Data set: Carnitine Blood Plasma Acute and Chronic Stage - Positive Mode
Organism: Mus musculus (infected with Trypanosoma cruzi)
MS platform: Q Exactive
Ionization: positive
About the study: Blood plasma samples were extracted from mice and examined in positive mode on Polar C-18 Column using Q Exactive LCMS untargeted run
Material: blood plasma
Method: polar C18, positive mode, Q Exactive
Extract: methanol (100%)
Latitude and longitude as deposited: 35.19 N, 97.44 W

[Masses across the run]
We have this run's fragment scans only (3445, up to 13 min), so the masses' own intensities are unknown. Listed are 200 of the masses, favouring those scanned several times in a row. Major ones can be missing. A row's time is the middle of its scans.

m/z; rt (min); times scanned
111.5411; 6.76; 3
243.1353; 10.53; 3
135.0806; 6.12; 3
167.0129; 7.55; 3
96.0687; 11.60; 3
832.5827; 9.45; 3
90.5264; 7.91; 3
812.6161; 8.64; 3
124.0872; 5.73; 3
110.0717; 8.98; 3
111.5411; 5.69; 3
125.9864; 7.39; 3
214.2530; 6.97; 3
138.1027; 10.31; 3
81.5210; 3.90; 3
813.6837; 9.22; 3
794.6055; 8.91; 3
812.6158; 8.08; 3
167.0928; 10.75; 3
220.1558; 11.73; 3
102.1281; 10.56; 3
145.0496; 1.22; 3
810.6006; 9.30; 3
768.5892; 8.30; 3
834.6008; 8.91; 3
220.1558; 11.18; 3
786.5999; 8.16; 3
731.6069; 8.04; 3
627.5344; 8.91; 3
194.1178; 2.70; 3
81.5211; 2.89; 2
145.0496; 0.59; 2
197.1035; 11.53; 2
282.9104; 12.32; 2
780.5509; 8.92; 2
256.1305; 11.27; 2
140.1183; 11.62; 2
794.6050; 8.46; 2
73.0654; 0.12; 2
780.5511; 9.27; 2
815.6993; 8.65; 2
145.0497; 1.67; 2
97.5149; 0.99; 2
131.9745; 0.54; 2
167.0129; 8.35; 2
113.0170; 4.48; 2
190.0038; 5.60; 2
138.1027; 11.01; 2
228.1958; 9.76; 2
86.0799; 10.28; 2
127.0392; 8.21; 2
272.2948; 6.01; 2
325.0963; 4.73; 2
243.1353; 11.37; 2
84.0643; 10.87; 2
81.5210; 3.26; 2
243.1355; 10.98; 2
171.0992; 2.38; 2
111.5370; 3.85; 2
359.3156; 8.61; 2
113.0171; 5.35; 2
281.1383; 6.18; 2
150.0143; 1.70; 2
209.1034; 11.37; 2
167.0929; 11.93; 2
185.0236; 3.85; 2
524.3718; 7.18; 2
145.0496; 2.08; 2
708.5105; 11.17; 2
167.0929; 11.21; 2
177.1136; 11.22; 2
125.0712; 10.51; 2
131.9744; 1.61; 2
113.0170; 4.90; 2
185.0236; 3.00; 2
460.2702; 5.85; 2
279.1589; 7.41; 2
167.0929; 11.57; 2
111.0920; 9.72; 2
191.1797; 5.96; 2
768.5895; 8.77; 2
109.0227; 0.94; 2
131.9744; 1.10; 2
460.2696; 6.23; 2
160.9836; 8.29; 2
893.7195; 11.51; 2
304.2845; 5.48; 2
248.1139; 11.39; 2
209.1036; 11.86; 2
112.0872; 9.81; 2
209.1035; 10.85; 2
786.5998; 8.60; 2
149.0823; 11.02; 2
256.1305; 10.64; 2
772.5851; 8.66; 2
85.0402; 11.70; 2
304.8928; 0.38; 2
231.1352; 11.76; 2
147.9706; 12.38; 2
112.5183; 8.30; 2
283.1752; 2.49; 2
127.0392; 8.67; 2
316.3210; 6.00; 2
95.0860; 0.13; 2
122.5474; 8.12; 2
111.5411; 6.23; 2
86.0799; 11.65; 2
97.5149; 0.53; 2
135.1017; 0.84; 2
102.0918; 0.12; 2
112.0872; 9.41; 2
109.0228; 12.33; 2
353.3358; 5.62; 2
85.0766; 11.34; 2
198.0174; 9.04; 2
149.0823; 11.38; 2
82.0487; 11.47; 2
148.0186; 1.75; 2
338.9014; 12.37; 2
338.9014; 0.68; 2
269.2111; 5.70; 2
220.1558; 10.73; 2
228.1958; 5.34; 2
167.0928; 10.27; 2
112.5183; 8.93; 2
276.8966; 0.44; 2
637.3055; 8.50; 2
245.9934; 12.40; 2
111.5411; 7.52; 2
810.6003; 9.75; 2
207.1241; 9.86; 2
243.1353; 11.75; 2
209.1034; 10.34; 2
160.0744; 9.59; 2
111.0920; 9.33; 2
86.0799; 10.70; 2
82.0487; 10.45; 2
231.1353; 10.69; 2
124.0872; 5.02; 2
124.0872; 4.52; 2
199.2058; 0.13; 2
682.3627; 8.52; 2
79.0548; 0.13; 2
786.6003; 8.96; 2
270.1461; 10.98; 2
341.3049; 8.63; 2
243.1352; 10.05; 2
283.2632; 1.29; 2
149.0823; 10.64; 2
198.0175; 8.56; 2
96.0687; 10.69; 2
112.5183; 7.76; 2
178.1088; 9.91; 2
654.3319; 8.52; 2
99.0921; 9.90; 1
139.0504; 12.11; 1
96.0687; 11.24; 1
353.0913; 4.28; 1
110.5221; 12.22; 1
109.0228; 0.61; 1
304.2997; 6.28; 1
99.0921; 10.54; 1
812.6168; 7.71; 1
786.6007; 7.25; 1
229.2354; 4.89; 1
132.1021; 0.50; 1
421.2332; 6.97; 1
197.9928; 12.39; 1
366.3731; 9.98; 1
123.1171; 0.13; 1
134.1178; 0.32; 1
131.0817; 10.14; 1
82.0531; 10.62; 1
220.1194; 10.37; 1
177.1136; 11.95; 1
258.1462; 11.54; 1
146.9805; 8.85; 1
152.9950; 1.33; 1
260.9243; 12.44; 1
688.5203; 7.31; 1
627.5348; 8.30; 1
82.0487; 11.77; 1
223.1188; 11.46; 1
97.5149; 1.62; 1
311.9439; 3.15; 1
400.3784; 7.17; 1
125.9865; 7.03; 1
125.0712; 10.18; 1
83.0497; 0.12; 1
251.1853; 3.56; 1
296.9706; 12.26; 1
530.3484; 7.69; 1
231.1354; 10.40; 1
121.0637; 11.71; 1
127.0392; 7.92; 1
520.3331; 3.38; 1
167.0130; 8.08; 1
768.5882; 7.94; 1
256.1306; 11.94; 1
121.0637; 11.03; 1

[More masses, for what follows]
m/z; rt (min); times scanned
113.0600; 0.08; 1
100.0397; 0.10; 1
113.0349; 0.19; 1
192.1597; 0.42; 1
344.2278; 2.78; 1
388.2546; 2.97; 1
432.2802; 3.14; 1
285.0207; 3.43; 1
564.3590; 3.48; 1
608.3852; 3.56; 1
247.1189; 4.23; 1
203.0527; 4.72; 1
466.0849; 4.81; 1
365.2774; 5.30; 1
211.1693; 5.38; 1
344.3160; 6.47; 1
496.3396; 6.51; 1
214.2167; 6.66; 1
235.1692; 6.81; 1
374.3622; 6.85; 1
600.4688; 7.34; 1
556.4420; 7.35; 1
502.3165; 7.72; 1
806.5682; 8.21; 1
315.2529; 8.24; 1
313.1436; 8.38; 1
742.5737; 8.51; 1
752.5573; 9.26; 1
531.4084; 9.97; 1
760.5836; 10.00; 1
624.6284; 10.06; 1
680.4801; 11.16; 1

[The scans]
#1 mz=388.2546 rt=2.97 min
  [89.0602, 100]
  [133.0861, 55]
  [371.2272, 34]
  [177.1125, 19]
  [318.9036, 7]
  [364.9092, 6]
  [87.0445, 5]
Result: C16H34O9, seen as [M+NH4]+; assigned to Octaethylene glycol, OCCOCCOCCOCCOCCOCCOCCOCCO. Estimated probability 0.91.
Peak formulas, by exact mass: 371.2272 C16H35O9+ loss of NH3 | 177.1125 C8H17O4+ | 133.0861 C6H13O3+ | 89.0602 C4H9O2+ | 87.0445 C4H7O2+
Ranked candidates for C16H34O9 [M+NH4]+: 0.91 Octaethylene glycol, OCCOCCOCCOCCOCCOCCOCCOCCO | 0.09 none of these

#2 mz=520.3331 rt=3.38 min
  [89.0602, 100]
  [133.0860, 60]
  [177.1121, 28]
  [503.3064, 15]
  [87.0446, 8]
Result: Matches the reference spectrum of undecaethylene glycol. Formula C22H46O12, ion [M+NH4]+, structure OCCOCCOCCOCCOCCOCCOCCOCCOCCOCCOCCO.
Peak formulas, by exact mass: 503.3064 C22H47O12+ loss of NH3 | 177.1121 C8H17O4+ | 133.0860 C6H13O3+ | 89.0602 C4H9O2+ | 87.0446 C4H7O2+

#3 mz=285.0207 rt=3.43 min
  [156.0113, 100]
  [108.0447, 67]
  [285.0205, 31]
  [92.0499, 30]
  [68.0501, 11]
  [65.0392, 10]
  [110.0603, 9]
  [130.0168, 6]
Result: [M+H]+ of Sulfachloropyridazine (C10H9ClN4O2S); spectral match. c1(S(=O)(=O)Nc2ccc(Cl)nn2)ccc(N)cc1.
Peak formulas, by exact mass: 285.0205 C10H10ClN4O2S+ (precursor) | 156.0113 C6H6NO2S+ | 130.0168 C4H5ClN3+ | 110.0603 C6H8NO+ | 108.0447 C6H6NO+ | 92.0499 C6H6N+ | 68.0501 C4H6N+ | 65.0392 C5H5+

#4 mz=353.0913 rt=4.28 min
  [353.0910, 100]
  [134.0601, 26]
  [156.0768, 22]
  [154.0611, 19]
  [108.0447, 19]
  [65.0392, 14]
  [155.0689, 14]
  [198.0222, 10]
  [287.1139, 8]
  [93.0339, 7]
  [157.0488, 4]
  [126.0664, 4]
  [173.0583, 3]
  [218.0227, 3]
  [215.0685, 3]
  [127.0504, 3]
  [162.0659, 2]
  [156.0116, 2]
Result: Neutral formula C14H16N4O5S ([M+H]+); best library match N4-Acetylsulfadimethoxine, SMILES COc1cc(OC)nc(NS(=O)(=O)c2ccc(NC(C)=O)cc2)n1.
Peak formulas, by exact mass: 353.0910 C14H17N4O5S+ (precursor) | 287.1139 C14H15N4O3+ loss of H2O2S | 198.0222 C8H8NO3S+ | 173.0583 C9H7N3O+• | 162.0659 C8H8N3O+ | 157.0488 C5H7N3O3+• | 156.0768 C6H10N3O2+ | 156.0116 C6H6NO2S+ | 155.0689 C6H9N3O2+• | 154.0611 C6H8N3O2+ | 134.0601 C8H8NO+ | 127.0504 C5H7N2O2+ | 126.0664 C5H8N3O+ | 108.0447 C6H6NO+ | 93.0339 C6H5O+ | 65.0392 C5H5+

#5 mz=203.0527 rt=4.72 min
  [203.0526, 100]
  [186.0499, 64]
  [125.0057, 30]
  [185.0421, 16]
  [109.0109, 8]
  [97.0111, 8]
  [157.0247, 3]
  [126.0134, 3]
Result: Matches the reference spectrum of Diphenylsulfoxide. Formula C12H10OS, ion [M+H]+, structure c1(S(=O)c2ccccc2)ccccc1.
Peak formulas, by exact mass: 203.0526 C12H11OS+ (precursor) | 186.0499 C12H10S+• | 185.0421 C12H9S+ loss of H2O | 125.0057 C6H5OS+ loss of C6H6 | 109.0109 C6H5S+ loss of C6H6O | 97.0111 C5H5S+

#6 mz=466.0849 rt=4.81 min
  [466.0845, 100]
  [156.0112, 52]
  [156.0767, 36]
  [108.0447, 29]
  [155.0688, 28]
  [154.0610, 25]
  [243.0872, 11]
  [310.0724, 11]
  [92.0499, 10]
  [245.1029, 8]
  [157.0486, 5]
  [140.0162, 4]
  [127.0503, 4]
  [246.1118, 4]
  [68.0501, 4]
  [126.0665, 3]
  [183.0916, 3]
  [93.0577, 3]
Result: Tentatively COc1cc(NS(=O)(=O)c2ccc(NS(=O)(=O)c3ccc(N)cc3)cc2)nc(OC)n1 (C18H19N5O6S2, [M+H]+). Estimated probability 0.65. Likely class: Benzene and substituted derivatives.
Peak formulas, by exact mass: 466.0845 C18H20N5O6S2+ (precursor) | 156.0767 C6H10N3O2+ | 156.0112 C6H6NO2S+ | 155.0688 C6H9N3O2+• | 154.0610 C6H8N3O2+ | 140.0162 C6H6NOS+ | 127.0503 C5H7N2O2+ | 126.0665 C5H8N3O+ | 108.0447 C6H6NO+ | 92.0499 C6H6N+ | 68.0501 C4H6N+
Ranked candidates for C18H19N5O6S2 [M+H]+: 0.65 COc1cc(NS(=O)(=O)c2ccc(NS(=O)(=O)c3ccc(N)cc3)cc2)nc(OC)n1 | 0.08 COc1ncnc(NS(=O)(=O)c2ccc(NS(=O)(=O)c3ccc(N)cc3)cc2)c1OC | 0.27 none of these

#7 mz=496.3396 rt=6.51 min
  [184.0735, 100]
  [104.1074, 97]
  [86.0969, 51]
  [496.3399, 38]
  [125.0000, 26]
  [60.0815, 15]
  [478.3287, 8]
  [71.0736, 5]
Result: Level 3: LPC 16:0 | C24H50NO7P | [M+H]+.
Peak formulas, by exact mass: 496.3399 C24H51NO7P+ (precursor) | 478.3287 C24H49NO6P+ loss of H2O | 184.0735 C5H15NO4P+ | 125.0000 C2H6O4P+ | 104.1074 C5H14NO+ | 86.0969 C5H12N+ | 60.0815 C3H10N+

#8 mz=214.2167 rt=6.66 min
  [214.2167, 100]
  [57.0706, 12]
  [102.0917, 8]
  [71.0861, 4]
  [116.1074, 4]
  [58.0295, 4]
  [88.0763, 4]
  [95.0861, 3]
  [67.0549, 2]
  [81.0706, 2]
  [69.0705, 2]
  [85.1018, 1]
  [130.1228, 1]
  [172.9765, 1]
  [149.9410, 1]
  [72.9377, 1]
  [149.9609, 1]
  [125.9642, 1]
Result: Tentatively N-methyldodecanamide, CCCCCCCCCCCC(=O)NC or a related isomer (C13H27NO, [M+H]+). Estimated probability 0.53.
Peak formulas, by exact mass: 214.2167 C13H28NO+ (precursor) | 130.1228 C7H16NO+ loss of C6H12 | 116.1074 C6H14NO+ loss of C7H14 | 102.0917 C5H12NO+ | 95.0861 C7H11+ | 88.0763 C4H10NO+ | 85.1018 C6H13+ | 81.0706 C6H9+ | 71.0861 C5H11+ | 69.0705 C5H9+ | 67.0549 C5H7+ | 58.0295 C2H4NO+ | 57.0706 C4H9+

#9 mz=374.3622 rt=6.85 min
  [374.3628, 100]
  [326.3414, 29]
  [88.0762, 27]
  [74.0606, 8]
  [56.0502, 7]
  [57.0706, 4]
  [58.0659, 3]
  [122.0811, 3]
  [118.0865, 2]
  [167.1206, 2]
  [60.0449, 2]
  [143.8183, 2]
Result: Tentatively N,N-bis(2-hydroxyethyl)octadecan-1-amine oxide, CCCCCCCCCCCCCCCCCC[N+]([O-])(CCO)CCO or a related isomer (C22H47NO3, [M+H]+). Estimated probability 0.58. Likely class: Organonitrogen compounds.
Peak formulas, by exact mass: 374.3628 C22H48NO3+ (precursor) | 326.3414 C21H44NO+ loss of CH4O2 | 122.0811 C4H12NO3+ | 118.0865 C5H12NO2+ | 88.0762 C4H10NO+ | 74.0606 C3H8NO+ | 60.0449 C2H6NO+ | 58.0659 C3H8N+ | 57.0706 C4H9+ | 56.0502 C3H6N+

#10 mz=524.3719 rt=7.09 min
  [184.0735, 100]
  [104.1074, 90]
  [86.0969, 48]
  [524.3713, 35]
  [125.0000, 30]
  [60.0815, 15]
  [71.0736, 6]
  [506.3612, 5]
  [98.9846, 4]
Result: lysophosphatidylcholine; LPC 18:0; C26H54NO7P; [M+H]+.
Peak formulas, by exact mass: 524.3713 C26H55NO7P+ (precursor) | 506.3612 C26H53NO6P+ loss of H2O | 184.0735 C5H15NO4P+ | 125.0000 C2H6O4P+ | 104.1074 C5H14NO+ | 98.9846 H4O4P+ | 86.0969 C5H12N+ | 60.0815 C3H10N+

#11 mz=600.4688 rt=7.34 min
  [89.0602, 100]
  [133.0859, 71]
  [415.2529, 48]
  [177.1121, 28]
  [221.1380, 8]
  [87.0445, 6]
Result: [M+NH4]+ of C30H62O10; probably Polidocanol, CCCCCCCCCCCCOCCOCCOCCOCCOCCOCCOCCOCCOCCO or a near isomer. Estimated probability 0.72. Likely class: Organooxygen compounds.
Peak formulas, by exact mass: 221.1380 C10H21O5+ | 177.1121 C8H17O4+ | 133.0859 C6H13O3+ | 89.0602 C4H9O2+ | 87.0445 C4H7O2+

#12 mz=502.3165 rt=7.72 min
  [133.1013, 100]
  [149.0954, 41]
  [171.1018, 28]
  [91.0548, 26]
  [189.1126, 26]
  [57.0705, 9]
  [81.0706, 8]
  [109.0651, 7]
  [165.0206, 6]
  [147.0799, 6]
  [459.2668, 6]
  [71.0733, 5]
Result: [M+NH4]+ of C29H40O6, probably CCCc1ccc(C2OC(C(O)CO)C3OC(c4ccc(CCC)cc4)OC(CCC)C3O2)cc1. Estimated probability 0.80.
Peak formulas, by exact mass: 189.1126 C9H17O4+ | 171.1018 C9H15O3+ | 147.0799 C10H11O+ | 133.1013 C10H13+ | 109.0651 C7H9O+ | 91.0548 C7H7+ benzyl/tropylium | 81.0706 C6H9+ | 57.0705 C4H9+
Ranked candidates for C29H40O6 [M+NH4]+: 0.80 CCCc1ccc(C2OC(C(O)CO)C3OC(c4ccc(CCC)cc4)OC(CCC)C3O2)cc1 | 0.20 none of these

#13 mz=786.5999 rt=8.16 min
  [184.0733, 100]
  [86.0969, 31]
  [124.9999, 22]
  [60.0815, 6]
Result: Level 3: PC 36:2 | C44H84NO8P | [M+H]+.
Peak formulas, by exact mass: 184.0733 C5H15NO4P+ | 124.9999 C2H6O4P+ | 86.0969 C5H12N+ | 60.0815 C3H10N+

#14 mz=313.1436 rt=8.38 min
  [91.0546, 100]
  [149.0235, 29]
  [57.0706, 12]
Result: [M+H]+ of C19H20O4; probably Benzyl butyl phthalate, CCCCOC(=O)c1ccccc1C(=O)OCc1ccccc1 or a near isomer. Estimated probability 0.90. Likely class: Benzene and substituted derivatives.
Peak formulas, by exact mass: 149.0235 C8H5O3+ | 91.0546 C7H7+ | 57.0706 C4H9+
Ranked candidates for C19H20O4 [M+H]+: 0.40 Benzyl butyl phthalate, CCCCOC(=O)c1ccccc1C(=O)OCc1ccccc1 | 0.60 none of these

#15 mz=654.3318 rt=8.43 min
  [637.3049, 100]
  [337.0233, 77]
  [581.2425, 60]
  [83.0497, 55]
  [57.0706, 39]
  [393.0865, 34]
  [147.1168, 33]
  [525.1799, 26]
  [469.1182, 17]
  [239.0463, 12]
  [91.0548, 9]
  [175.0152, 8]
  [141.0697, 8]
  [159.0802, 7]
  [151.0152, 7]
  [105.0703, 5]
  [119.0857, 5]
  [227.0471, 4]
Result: Tentatively CC(C)(C)c1ccc(OP2(=O)OCC3(CO2)COP(=O)(Oc2ccc(C(C)(C)C)cc2C(C)(C)C)OC3)c(C(C)(C)C)c1 (C33H50O8P2, [M+NH4]+). Estimated probability 0.51.
Peak formulas, by exact mass: 637.3049 C33H51O8P2+ loss of NH3 | 581.2425 C29H43O8P2+ loss of C4H11N | 525.1799 C25H35O8P2+ | 469.1182 C21H27O8P2+ | 393.0865 C15H23O8P2+ | 227.0471 C10H12O4P+ | 175.0152 C6H8O4P+ | 159.0802 C11H11O+ | 151.0152 C4H8O4P+ | 147.1168 C11H15+ | 141.0697 C11H9+ | 119.0857 C9H11+ | 105.0703 C8H9+ | 91.0548 C7H7+ | 83.0497 C5H7O+ | 57.0706 C4H9+
Ranked candidates for C33H50O8P2 [M+NH4]+: 0.51 CC(C)(C)c1ccc(OP2(=O)OCC3(CO2)COP(=O)(Oc2ccc(C(C)(C)C)cc2C(C)(C)C)OC3)c(C(C)(C)C)c1 | 0.49 none of these

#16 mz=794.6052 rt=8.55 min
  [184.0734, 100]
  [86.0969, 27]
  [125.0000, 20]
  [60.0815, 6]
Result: Lipid: PC O-38:5 (C46H84NO7P, [M+H]+). Only the total of carbons and double bonds is known.
Peak formulas, by exact mass: 184.0734 C5H15NO4P+ | 125.0000 C2H6O4P+ | 86.0969 C5H12N+ | 60.0815 C3H10N+

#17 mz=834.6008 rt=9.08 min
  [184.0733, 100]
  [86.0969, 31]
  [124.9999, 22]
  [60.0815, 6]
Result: Lipid PC 40:6 (C48H84NO8P, [M+H]+); chains and positions are not fixed. Estimated probability 0.99.
Peak formulas, by exact mass: 184.0733 C5H15NO4P+ | 124.9999 C2H6O4P+ | 86.0969 C5H12N+ | 60.0815 C3H10N+

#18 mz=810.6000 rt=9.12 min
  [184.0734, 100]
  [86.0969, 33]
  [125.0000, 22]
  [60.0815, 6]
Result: phosphatidylcholine; PC 38:4; C46H84NO8P; [M+H]+.
Peak formulas, by exact mass: 184.0734 C5H15NO4P+ | 125.0000 C2H6O4P+ | 86.0969 C5H12N+ | 60.0815 C3H10N+

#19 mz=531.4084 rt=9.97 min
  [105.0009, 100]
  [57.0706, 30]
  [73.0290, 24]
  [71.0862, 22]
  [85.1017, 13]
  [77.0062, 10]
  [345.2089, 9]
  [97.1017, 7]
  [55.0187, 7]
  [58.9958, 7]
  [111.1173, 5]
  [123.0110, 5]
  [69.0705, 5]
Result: [M+H]+ of C30H58O5S; probably CCCCCCCCCCCCOC(=O)CCSCCC(=O)OCCCCCCC(O)CCCCC or a near isomer. Estimated probability 0.87.
Peak formulas, by exact mass: 123.0110 C3H7O3S+ | 111.1173 C8H15+ | 105.0009 C3H5O2S+ | 97.1017 C7H13+ | 85.1017 C6H13+ | 77.0062 C2H5OS+ | 73.0290 C3H5O2+ | 71.0862 C5H11+ | 69.0705 C5H9+ | 58.9958 C2H3S+ | 57.0706 C4H9+ | 55.0187 C3H3O+

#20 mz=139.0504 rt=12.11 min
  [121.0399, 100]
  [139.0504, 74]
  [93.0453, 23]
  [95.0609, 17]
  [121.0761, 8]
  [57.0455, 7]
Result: Putatively Urocanic acid (C6H6N2O2, [M+H]+): O=C(O)C=Cc1cnc[nH]1.
Peak formulas, by exact mass: 139.0504 C6H7N2O2+ (precursor) | 121.0399 C6H5N2O+ loss of H2O | 95.0609 C5H7N2+ loss of CO2 | 93.0453 C5H5N2+ loss of CH2O2

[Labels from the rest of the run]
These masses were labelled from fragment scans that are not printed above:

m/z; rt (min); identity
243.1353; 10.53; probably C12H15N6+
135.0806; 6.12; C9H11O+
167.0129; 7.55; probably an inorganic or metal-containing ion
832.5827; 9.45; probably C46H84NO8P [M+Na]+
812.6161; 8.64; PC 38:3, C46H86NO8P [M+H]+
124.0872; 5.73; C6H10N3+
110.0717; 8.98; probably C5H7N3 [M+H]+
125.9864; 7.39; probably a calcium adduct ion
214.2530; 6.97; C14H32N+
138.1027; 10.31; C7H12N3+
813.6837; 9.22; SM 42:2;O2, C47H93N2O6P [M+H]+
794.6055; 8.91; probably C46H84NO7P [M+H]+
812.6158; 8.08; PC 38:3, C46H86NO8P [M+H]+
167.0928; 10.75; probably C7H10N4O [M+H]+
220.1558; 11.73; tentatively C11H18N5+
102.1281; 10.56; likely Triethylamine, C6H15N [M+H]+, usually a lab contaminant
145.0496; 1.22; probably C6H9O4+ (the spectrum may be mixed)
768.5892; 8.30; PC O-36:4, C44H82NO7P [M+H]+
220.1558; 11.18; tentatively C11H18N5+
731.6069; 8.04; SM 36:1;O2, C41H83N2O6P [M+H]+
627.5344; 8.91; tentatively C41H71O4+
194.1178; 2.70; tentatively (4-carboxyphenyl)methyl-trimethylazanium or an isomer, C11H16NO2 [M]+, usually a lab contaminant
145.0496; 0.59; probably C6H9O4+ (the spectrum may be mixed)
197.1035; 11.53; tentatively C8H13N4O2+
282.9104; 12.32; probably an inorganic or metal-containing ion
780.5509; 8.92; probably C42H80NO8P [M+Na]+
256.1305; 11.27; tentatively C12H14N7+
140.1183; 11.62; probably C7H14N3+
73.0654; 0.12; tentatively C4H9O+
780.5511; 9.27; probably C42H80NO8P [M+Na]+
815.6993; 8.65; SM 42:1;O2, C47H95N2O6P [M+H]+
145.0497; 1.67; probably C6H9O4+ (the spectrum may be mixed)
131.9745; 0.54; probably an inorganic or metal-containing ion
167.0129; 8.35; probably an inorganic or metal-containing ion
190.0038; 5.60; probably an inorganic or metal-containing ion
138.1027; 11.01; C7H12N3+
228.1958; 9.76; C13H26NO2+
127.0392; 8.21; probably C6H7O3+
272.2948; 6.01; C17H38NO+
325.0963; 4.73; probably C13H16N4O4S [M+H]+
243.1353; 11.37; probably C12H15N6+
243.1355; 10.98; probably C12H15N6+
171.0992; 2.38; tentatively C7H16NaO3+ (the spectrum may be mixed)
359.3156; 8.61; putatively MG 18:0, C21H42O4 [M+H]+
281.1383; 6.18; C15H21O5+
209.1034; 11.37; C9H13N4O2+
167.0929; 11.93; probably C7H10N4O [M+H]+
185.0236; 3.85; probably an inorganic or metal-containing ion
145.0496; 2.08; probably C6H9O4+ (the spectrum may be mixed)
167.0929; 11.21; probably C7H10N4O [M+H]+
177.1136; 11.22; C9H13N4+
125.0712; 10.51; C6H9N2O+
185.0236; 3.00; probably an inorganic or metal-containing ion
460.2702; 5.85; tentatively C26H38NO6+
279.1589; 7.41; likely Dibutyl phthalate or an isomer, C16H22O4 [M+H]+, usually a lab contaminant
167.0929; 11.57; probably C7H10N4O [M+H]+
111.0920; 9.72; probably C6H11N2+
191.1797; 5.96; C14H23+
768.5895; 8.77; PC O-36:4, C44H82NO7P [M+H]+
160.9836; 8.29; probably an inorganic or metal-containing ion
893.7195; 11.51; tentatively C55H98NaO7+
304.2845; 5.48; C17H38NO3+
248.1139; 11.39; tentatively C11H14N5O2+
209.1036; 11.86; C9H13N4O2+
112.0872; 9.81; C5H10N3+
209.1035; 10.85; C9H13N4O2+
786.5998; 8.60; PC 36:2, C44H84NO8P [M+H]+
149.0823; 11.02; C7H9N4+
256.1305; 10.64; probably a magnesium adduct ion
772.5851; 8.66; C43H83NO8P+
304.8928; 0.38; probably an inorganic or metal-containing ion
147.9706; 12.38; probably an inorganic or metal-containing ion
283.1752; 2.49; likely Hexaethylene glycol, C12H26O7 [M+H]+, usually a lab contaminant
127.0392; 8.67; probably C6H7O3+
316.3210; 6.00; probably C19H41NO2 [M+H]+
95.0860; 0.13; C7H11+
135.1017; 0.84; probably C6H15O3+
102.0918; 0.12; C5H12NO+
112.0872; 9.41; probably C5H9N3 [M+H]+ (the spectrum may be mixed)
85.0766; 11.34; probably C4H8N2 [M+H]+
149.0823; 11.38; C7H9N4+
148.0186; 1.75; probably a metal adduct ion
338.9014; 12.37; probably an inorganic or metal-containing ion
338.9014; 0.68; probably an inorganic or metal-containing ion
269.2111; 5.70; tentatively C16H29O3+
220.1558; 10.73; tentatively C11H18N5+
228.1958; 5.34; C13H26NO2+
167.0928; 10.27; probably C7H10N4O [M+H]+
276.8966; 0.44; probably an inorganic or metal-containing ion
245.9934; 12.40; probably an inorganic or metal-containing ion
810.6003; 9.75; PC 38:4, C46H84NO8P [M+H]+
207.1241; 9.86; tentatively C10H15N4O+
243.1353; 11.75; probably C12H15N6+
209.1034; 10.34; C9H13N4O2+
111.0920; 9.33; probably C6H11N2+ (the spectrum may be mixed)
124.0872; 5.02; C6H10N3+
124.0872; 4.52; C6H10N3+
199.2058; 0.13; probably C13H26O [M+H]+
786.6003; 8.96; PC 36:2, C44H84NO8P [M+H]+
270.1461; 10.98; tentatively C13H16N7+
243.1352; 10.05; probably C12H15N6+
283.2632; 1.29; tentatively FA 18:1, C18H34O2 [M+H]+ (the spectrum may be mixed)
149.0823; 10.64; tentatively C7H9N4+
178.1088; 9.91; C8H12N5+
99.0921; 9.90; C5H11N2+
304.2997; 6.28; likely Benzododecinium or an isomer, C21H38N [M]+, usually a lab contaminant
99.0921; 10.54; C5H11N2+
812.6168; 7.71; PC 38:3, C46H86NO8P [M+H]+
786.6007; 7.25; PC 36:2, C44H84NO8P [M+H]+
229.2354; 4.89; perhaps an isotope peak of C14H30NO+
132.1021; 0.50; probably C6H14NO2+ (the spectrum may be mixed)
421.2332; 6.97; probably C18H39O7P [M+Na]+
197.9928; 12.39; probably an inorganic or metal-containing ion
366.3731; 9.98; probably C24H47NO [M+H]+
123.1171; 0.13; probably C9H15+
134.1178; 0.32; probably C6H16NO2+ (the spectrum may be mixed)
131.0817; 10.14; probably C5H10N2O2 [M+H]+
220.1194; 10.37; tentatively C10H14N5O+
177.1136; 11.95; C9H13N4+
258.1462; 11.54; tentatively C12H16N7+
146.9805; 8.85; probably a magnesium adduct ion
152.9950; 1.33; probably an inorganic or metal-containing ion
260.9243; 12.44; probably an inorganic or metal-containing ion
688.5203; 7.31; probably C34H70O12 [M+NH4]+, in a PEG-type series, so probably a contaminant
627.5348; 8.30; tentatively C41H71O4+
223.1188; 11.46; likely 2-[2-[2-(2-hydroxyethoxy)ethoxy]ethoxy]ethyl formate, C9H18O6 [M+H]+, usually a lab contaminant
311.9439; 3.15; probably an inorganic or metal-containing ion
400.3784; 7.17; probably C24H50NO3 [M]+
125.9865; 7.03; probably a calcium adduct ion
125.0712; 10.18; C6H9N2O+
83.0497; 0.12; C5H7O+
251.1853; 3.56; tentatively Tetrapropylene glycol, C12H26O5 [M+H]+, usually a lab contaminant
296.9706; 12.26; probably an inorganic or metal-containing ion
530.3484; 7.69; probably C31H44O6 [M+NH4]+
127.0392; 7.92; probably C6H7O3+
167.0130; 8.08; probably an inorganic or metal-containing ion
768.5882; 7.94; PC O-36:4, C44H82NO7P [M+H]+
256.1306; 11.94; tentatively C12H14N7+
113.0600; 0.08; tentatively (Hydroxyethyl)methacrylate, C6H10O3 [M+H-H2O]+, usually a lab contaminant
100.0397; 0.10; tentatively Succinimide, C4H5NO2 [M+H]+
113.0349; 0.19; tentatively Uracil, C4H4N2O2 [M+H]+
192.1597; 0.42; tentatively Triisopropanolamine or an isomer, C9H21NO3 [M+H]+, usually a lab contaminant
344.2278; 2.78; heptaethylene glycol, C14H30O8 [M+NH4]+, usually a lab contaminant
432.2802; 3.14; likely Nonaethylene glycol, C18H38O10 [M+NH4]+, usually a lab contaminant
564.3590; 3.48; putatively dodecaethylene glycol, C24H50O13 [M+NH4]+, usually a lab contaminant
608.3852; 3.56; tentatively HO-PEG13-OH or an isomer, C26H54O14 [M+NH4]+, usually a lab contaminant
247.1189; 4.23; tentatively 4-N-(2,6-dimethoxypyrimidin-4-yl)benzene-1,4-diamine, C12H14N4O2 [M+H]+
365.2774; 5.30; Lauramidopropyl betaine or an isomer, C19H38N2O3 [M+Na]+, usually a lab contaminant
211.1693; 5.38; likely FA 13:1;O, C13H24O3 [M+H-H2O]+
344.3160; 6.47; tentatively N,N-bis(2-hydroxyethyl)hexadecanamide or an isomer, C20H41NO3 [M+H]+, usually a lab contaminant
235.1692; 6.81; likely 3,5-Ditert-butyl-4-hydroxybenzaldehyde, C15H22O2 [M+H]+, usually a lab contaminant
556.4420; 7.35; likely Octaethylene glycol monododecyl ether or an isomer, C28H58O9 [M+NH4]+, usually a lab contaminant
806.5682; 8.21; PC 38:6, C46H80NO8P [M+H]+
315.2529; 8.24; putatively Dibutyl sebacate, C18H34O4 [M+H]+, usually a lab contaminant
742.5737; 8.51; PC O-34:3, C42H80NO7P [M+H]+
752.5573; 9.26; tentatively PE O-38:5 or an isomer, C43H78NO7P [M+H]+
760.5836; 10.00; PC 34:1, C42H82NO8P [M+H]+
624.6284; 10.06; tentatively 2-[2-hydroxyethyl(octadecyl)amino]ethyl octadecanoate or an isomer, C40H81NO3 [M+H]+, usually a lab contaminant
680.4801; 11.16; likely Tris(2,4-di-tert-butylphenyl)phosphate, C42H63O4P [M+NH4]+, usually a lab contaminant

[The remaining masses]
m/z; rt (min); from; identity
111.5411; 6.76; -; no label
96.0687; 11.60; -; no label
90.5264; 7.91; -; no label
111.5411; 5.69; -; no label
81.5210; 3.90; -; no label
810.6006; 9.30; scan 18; PC 38:4, C46H84NO8P [M+H]+
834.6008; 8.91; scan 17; PC 40:6, C48H84NO8P [M+H]+
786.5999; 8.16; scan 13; PC 36:2, C44H84NO8P [M+H]+
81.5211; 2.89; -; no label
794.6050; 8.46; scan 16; PC O-38:5, C46H84NO7P [M+H]+
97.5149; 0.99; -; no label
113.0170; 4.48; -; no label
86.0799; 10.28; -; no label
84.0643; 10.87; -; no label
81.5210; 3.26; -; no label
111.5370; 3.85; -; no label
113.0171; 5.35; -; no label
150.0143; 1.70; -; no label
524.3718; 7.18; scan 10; LPC 18:0, C26H54NO7P [M+H]+
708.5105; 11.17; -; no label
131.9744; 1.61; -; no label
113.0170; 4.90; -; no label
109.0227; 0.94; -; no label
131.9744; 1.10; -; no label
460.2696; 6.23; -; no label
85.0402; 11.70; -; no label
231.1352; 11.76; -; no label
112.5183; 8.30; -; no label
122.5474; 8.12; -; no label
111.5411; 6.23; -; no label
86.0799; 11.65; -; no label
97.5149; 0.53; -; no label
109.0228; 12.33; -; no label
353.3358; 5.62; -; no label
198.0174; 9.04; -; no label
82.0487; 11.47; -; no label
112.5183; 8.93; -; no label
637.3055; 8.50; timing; probably [M+H]+ of the molecule that gives 654.3319 (C33H50O8P2), usually a lab contaminant
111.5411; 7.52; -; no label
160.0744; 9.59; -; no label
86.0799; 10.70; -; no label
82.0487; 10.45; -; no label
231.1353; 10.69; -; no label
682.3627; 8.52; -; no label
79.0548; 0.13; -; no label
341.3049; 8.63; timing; probably [M+H-H2O]+ of the molecule that gives 359.3156 (putatively MG 18:0)
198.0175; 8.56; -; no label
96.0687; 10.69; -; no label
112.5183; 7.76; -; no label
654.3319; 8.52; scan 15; tentatively CC(C)(C)c1ccc(OP2(=O)OCC3(CO2)COP(=O)(Oc2ccc(C(C)(C)C)cc2C(C)(C)C)OC3)c(C(C)(C)C)c1, C33H50O8P2 [M+NH4]+, usually a lab contaminant
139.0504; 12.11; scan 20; putatively Urocanic acid, C6H6N2O2 [M+H]+
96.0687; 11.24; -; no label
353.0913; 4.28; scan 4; putatively N4-Acetylsulfadimethoxine, C14H16N4O5S [M+H]+
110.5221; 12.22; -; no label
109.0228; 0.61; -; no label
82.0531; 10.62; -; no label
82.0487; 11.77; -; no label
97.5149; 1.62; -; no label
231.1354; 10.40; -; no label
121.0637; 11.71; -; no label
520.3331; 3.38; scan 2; putatively undecaethylene glycol, C22H46O12 [M+NH4]+, usually a lab contaminant
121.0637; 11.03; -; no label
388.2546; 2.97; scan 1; Octaethylene glycol, C16H34O9 [M+NH4]+, usually a lab contaminant
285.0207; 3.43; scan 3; putatively Sulfachloropyridazine, C10H9ClN4O2S [M+H]+, often an added standard
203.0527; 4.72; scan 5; putatively Diphenylsulfoxide, C12H10OS [M+H]+, usually a lab contaminant
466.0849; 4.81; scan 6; tentatively COc1cc(NS(=O)(=O)c2ccc(NS(=O)(=O)c3ccc(N)cc3)cc2)nc(OC)n1, C18H19N5O6S2 [M+H]+, often an added standard
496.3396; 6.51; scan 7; LPC 16:0, C24H50NO7P [M+H]+
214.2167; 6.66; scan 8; tentatively N-methyldodecanamide or an isomer, C13H27NO [M+H]+
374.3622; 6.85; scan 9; tentatively N,N-bis(2-hydroxyethyl)octadecan-1-amine oxide or an isomer, C22H47NO3 [M+H]+, usually a lab contaminant
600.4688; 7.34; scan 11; likely Polidocanol or an isomer, C30H62O10 [M+NH4]+, usually a lab contaminant
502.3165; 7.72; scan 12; likely CCCc1ccc(C2OC(C(O)CO)C3OC(c4ccc(CCC)cc4)OC(CCC)C3O2)cc1, C29H40O6 [M+NH4]+
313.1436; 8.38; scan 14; likely Benzyl butyl phthalate or an isomer, C19H20O4 [M+H]+, usually a lab contaminant
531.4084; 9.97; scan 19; likely CCCCCCCCCCCCOC(=O)CCSCCC(=O)OCCCCCCC(O)CCCCC or an isomer, C30H58O5S [M+H]+, usually a lab contaminant

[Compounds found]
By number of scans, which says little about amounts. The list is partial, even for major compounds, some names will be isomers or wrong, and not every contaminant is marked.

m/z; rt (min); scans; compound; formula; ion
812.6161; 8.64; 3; PC 38:3; C46H86NO8P; [M+H]+
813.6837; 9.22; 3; SM 42:2;O2; C47H93N2O6P; [M+H]+
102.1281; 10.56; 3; likely Triethylamine, usually a lab contaminant; C6H15N; [M+H]+
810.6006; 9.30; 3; PC 38:4; C46H84NO8P; [M+H]+
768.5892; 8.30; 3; PC O-36:4; C44H82NO7P; [M+H]+
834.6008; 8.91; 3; PC 40:6; C48H84NO8P; [M+H]+
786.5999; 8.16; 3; PC 36:2; C44H84NO8P; [M+H]+
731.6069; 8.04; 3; SM 36:1;O2; C41H83N2O6P; [M+H]+
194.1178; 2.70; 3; tentatively (4-carboxyphenyl)methyl-trimethylazanium or an isomer, usually a lab contaminant; C11H16NO2; [M]+
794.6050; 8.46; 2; PC O-38:5; C46H84NO7P; [M+H]+
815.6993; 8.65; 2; SM 42:1;O2; C47H95N2O6P; [M+H]+
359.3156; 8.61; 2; putatively MG 18:0; C21H42O4; [M+H]+
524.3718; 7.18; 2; LPC 18:0; C26H54NO7P; [M+H]+
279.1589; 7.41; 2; likely Dibutyl phthalate or an isomer, usually a lab contaminant; C16H22O4; [M+H]+
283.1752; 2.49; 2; likely Hexaethylene glycol, usually a lab contaminant; C12H26O7; [M+H]+
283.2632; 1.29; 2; tentatively FA 18:1 (the spectrum may be mixed); C18H34O2; [M+H]+
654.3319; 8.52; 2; tentatively CC(C)(C)c1ccc(OP2(=O)OCC3(CO2)COP(=O)(Oc2ccc(C(C)(C)C)cc2C(C)(C)C)OC3)c(C(C)(C)C)c1, usually a lab contaminant; C33H50O8P2; [M+NH4]+
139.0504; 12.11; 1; putatively Urocanic acid; C6H6N2O2; [M+H]+
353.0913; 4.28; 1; putatively N4-Acetylsulfadimethoxine; C14H16N4O5S; [M+H]+
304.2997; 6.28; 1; likely Benzododecinium or an isomer, usually a lab contaminant; C21H38N; [M]+
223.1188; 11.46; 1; likely 2-[2-[2-(2-hydroxyethoxy)ethoxy]ethoxy]ethyl formate, usually a lab contaminant; C9H18O6; [M+H]+
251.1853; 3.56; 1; tentatively Tetrapropylene glycol, usually a lab contaminant; C12H26O5; [M+H]+
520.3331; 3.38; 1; putatively undecaethylene glycol, usually a lab contaminant; C22H46O12; [M+NH4]+
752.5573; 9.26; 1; tentatively PE O-38:5 or an isomer; C43H78NO7P; [M+H]+
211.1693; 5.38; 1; likely FA 13:1;O; C13H24O3; [M+H-H2O]+
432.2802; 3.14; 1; likely Nonaethylene glycol, usually a lab contaminant; C18H38O10; [M+NH4]+
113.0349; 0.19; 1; tentatively Uracil; C4H4N2O2; [M+H]+
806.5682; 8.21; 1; PC 38:6; C46H80NO8P; [M+H]+
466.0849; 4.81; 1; tentatively COc1cc(NS(=O)(=O)c2ccc(NS(=O)(=O)c3ccc(N)cc3)cc2)nc(OC)n1, often an added standard; C18H19N5O6S2; [M+H]+
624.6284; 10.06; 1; tentatively 2-[2-hydroxyethyl(octadecyl)amino]ethyl octadecanoate or an isomer, usually a lab contaminant; C40H81NO3; [M+H]+
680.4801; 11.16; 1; likely Tris(2,4-di-tert-butylphenyl)phosphate, usually a lab contaminant; C42H63O4P; [M+NH4]+
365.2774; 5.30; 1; Lauramidopropyl betaine or an isomer, usually a lab contaminant; C19H38N2O3; [M+Na]+
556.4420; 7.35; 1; likely Octaethylene glycol monododecyl ether or an isomer, usually a lab contaminant; C28H58O9; [M+NH4]+
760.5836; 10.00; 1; PC 34:1; C42H82NO8P; [M+H]+
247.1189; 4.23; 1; tentatively 4-N-(2,6-dimethoxypyrimidin-4-yl)benzene-1,4-diamine; C12H14N4O2; [M+H]+
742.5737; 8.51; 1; PC O-34:3; C42H80NO7P; [M+H]+
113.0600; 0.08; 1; tentatively (Hydroxyethyl)methacrylate, usually a lab contaminant; C6H10O3; [M+H-H2O]+
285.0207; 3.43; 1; putatively Sulfachloropyridazine, often an added standard; C10H9ClN4O2S; [M+H]+
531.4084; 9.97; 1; likely CCCCCCCCCCCCOC(=O)CCSCCC(=O)OCCCCCCC(O)CCCCC or an isomer, usually a lab contaminant; C30H58O5S; [M+H]+
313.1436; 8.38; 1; likely Benzyl butyl phthalate or an isomer, usually a lab contaminant; C19H20O4; [M+H]+
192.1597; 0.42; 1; tentatively Triisopropanolamine or an isomer, usually a lab contaminant; C9H21NO3; [M+H]+
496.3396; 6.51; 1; LPC 16:0; C24H50NO7P; [M+H]+
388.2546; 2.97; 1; Octaethylene glycol, usually a lab contaminant; C16H34O9; [M+NH4]+
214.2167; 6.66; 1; tentatively N-methyldodecanamide or an isomer; C13H27NO; [M+H]+
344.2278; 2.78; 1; heptaethylene glycol, usually a lab contaminant; C14H30O8; [M+NH4]+
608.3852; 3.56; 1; tentatively HO-PEG13-OH or an isomer, usually a lab contaminant; C26H54O14; [M+NH4]+
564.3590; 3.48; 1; putatively dodecaethylene glycol, usually a lab contaminant; C24H50O13; [M+NH4]+
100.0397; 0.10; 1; tentatively Succinimide; C4H5NO2; [M+H]+
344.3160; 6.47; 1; tentatively N,N-bis(2-hydroxyethyl)hexadecanamide or an isomer, usually a lab contaminant; C20H41NO3; [M+H]+
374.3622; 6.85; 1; tentatively N,N-bis(2-hydroxyethyl)octadecan-1-amine oxide or an isomer, usually a lab contaminant; C22H47NO3; [M+H]+
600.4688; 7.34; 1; likely Polidocanol or an isomer, usually a lab contaminant; C30H62O10; [M+NH4]+
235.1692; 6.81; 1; likely 3,5-Ditert-butyl-4-hydroxybenzaldehyde, usually a lab contaminant; C15H22O2; [M+H]+
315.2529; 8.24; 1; putatively Dibutyl sebacate, usually a lab contaminant; C18H34O4; [M+H]+
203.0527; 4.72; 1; putatively Diphenylsulfoxide, usually a lab contaminant; C12H10OS; [M+H]+
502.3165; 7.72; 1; likely CCCc1ccc(C2OC(C(O)CO)C3OC(c4ccc(CCC)cc4)OC(CCC)C3O2)cc1; C29H40O6; [M+NH4]+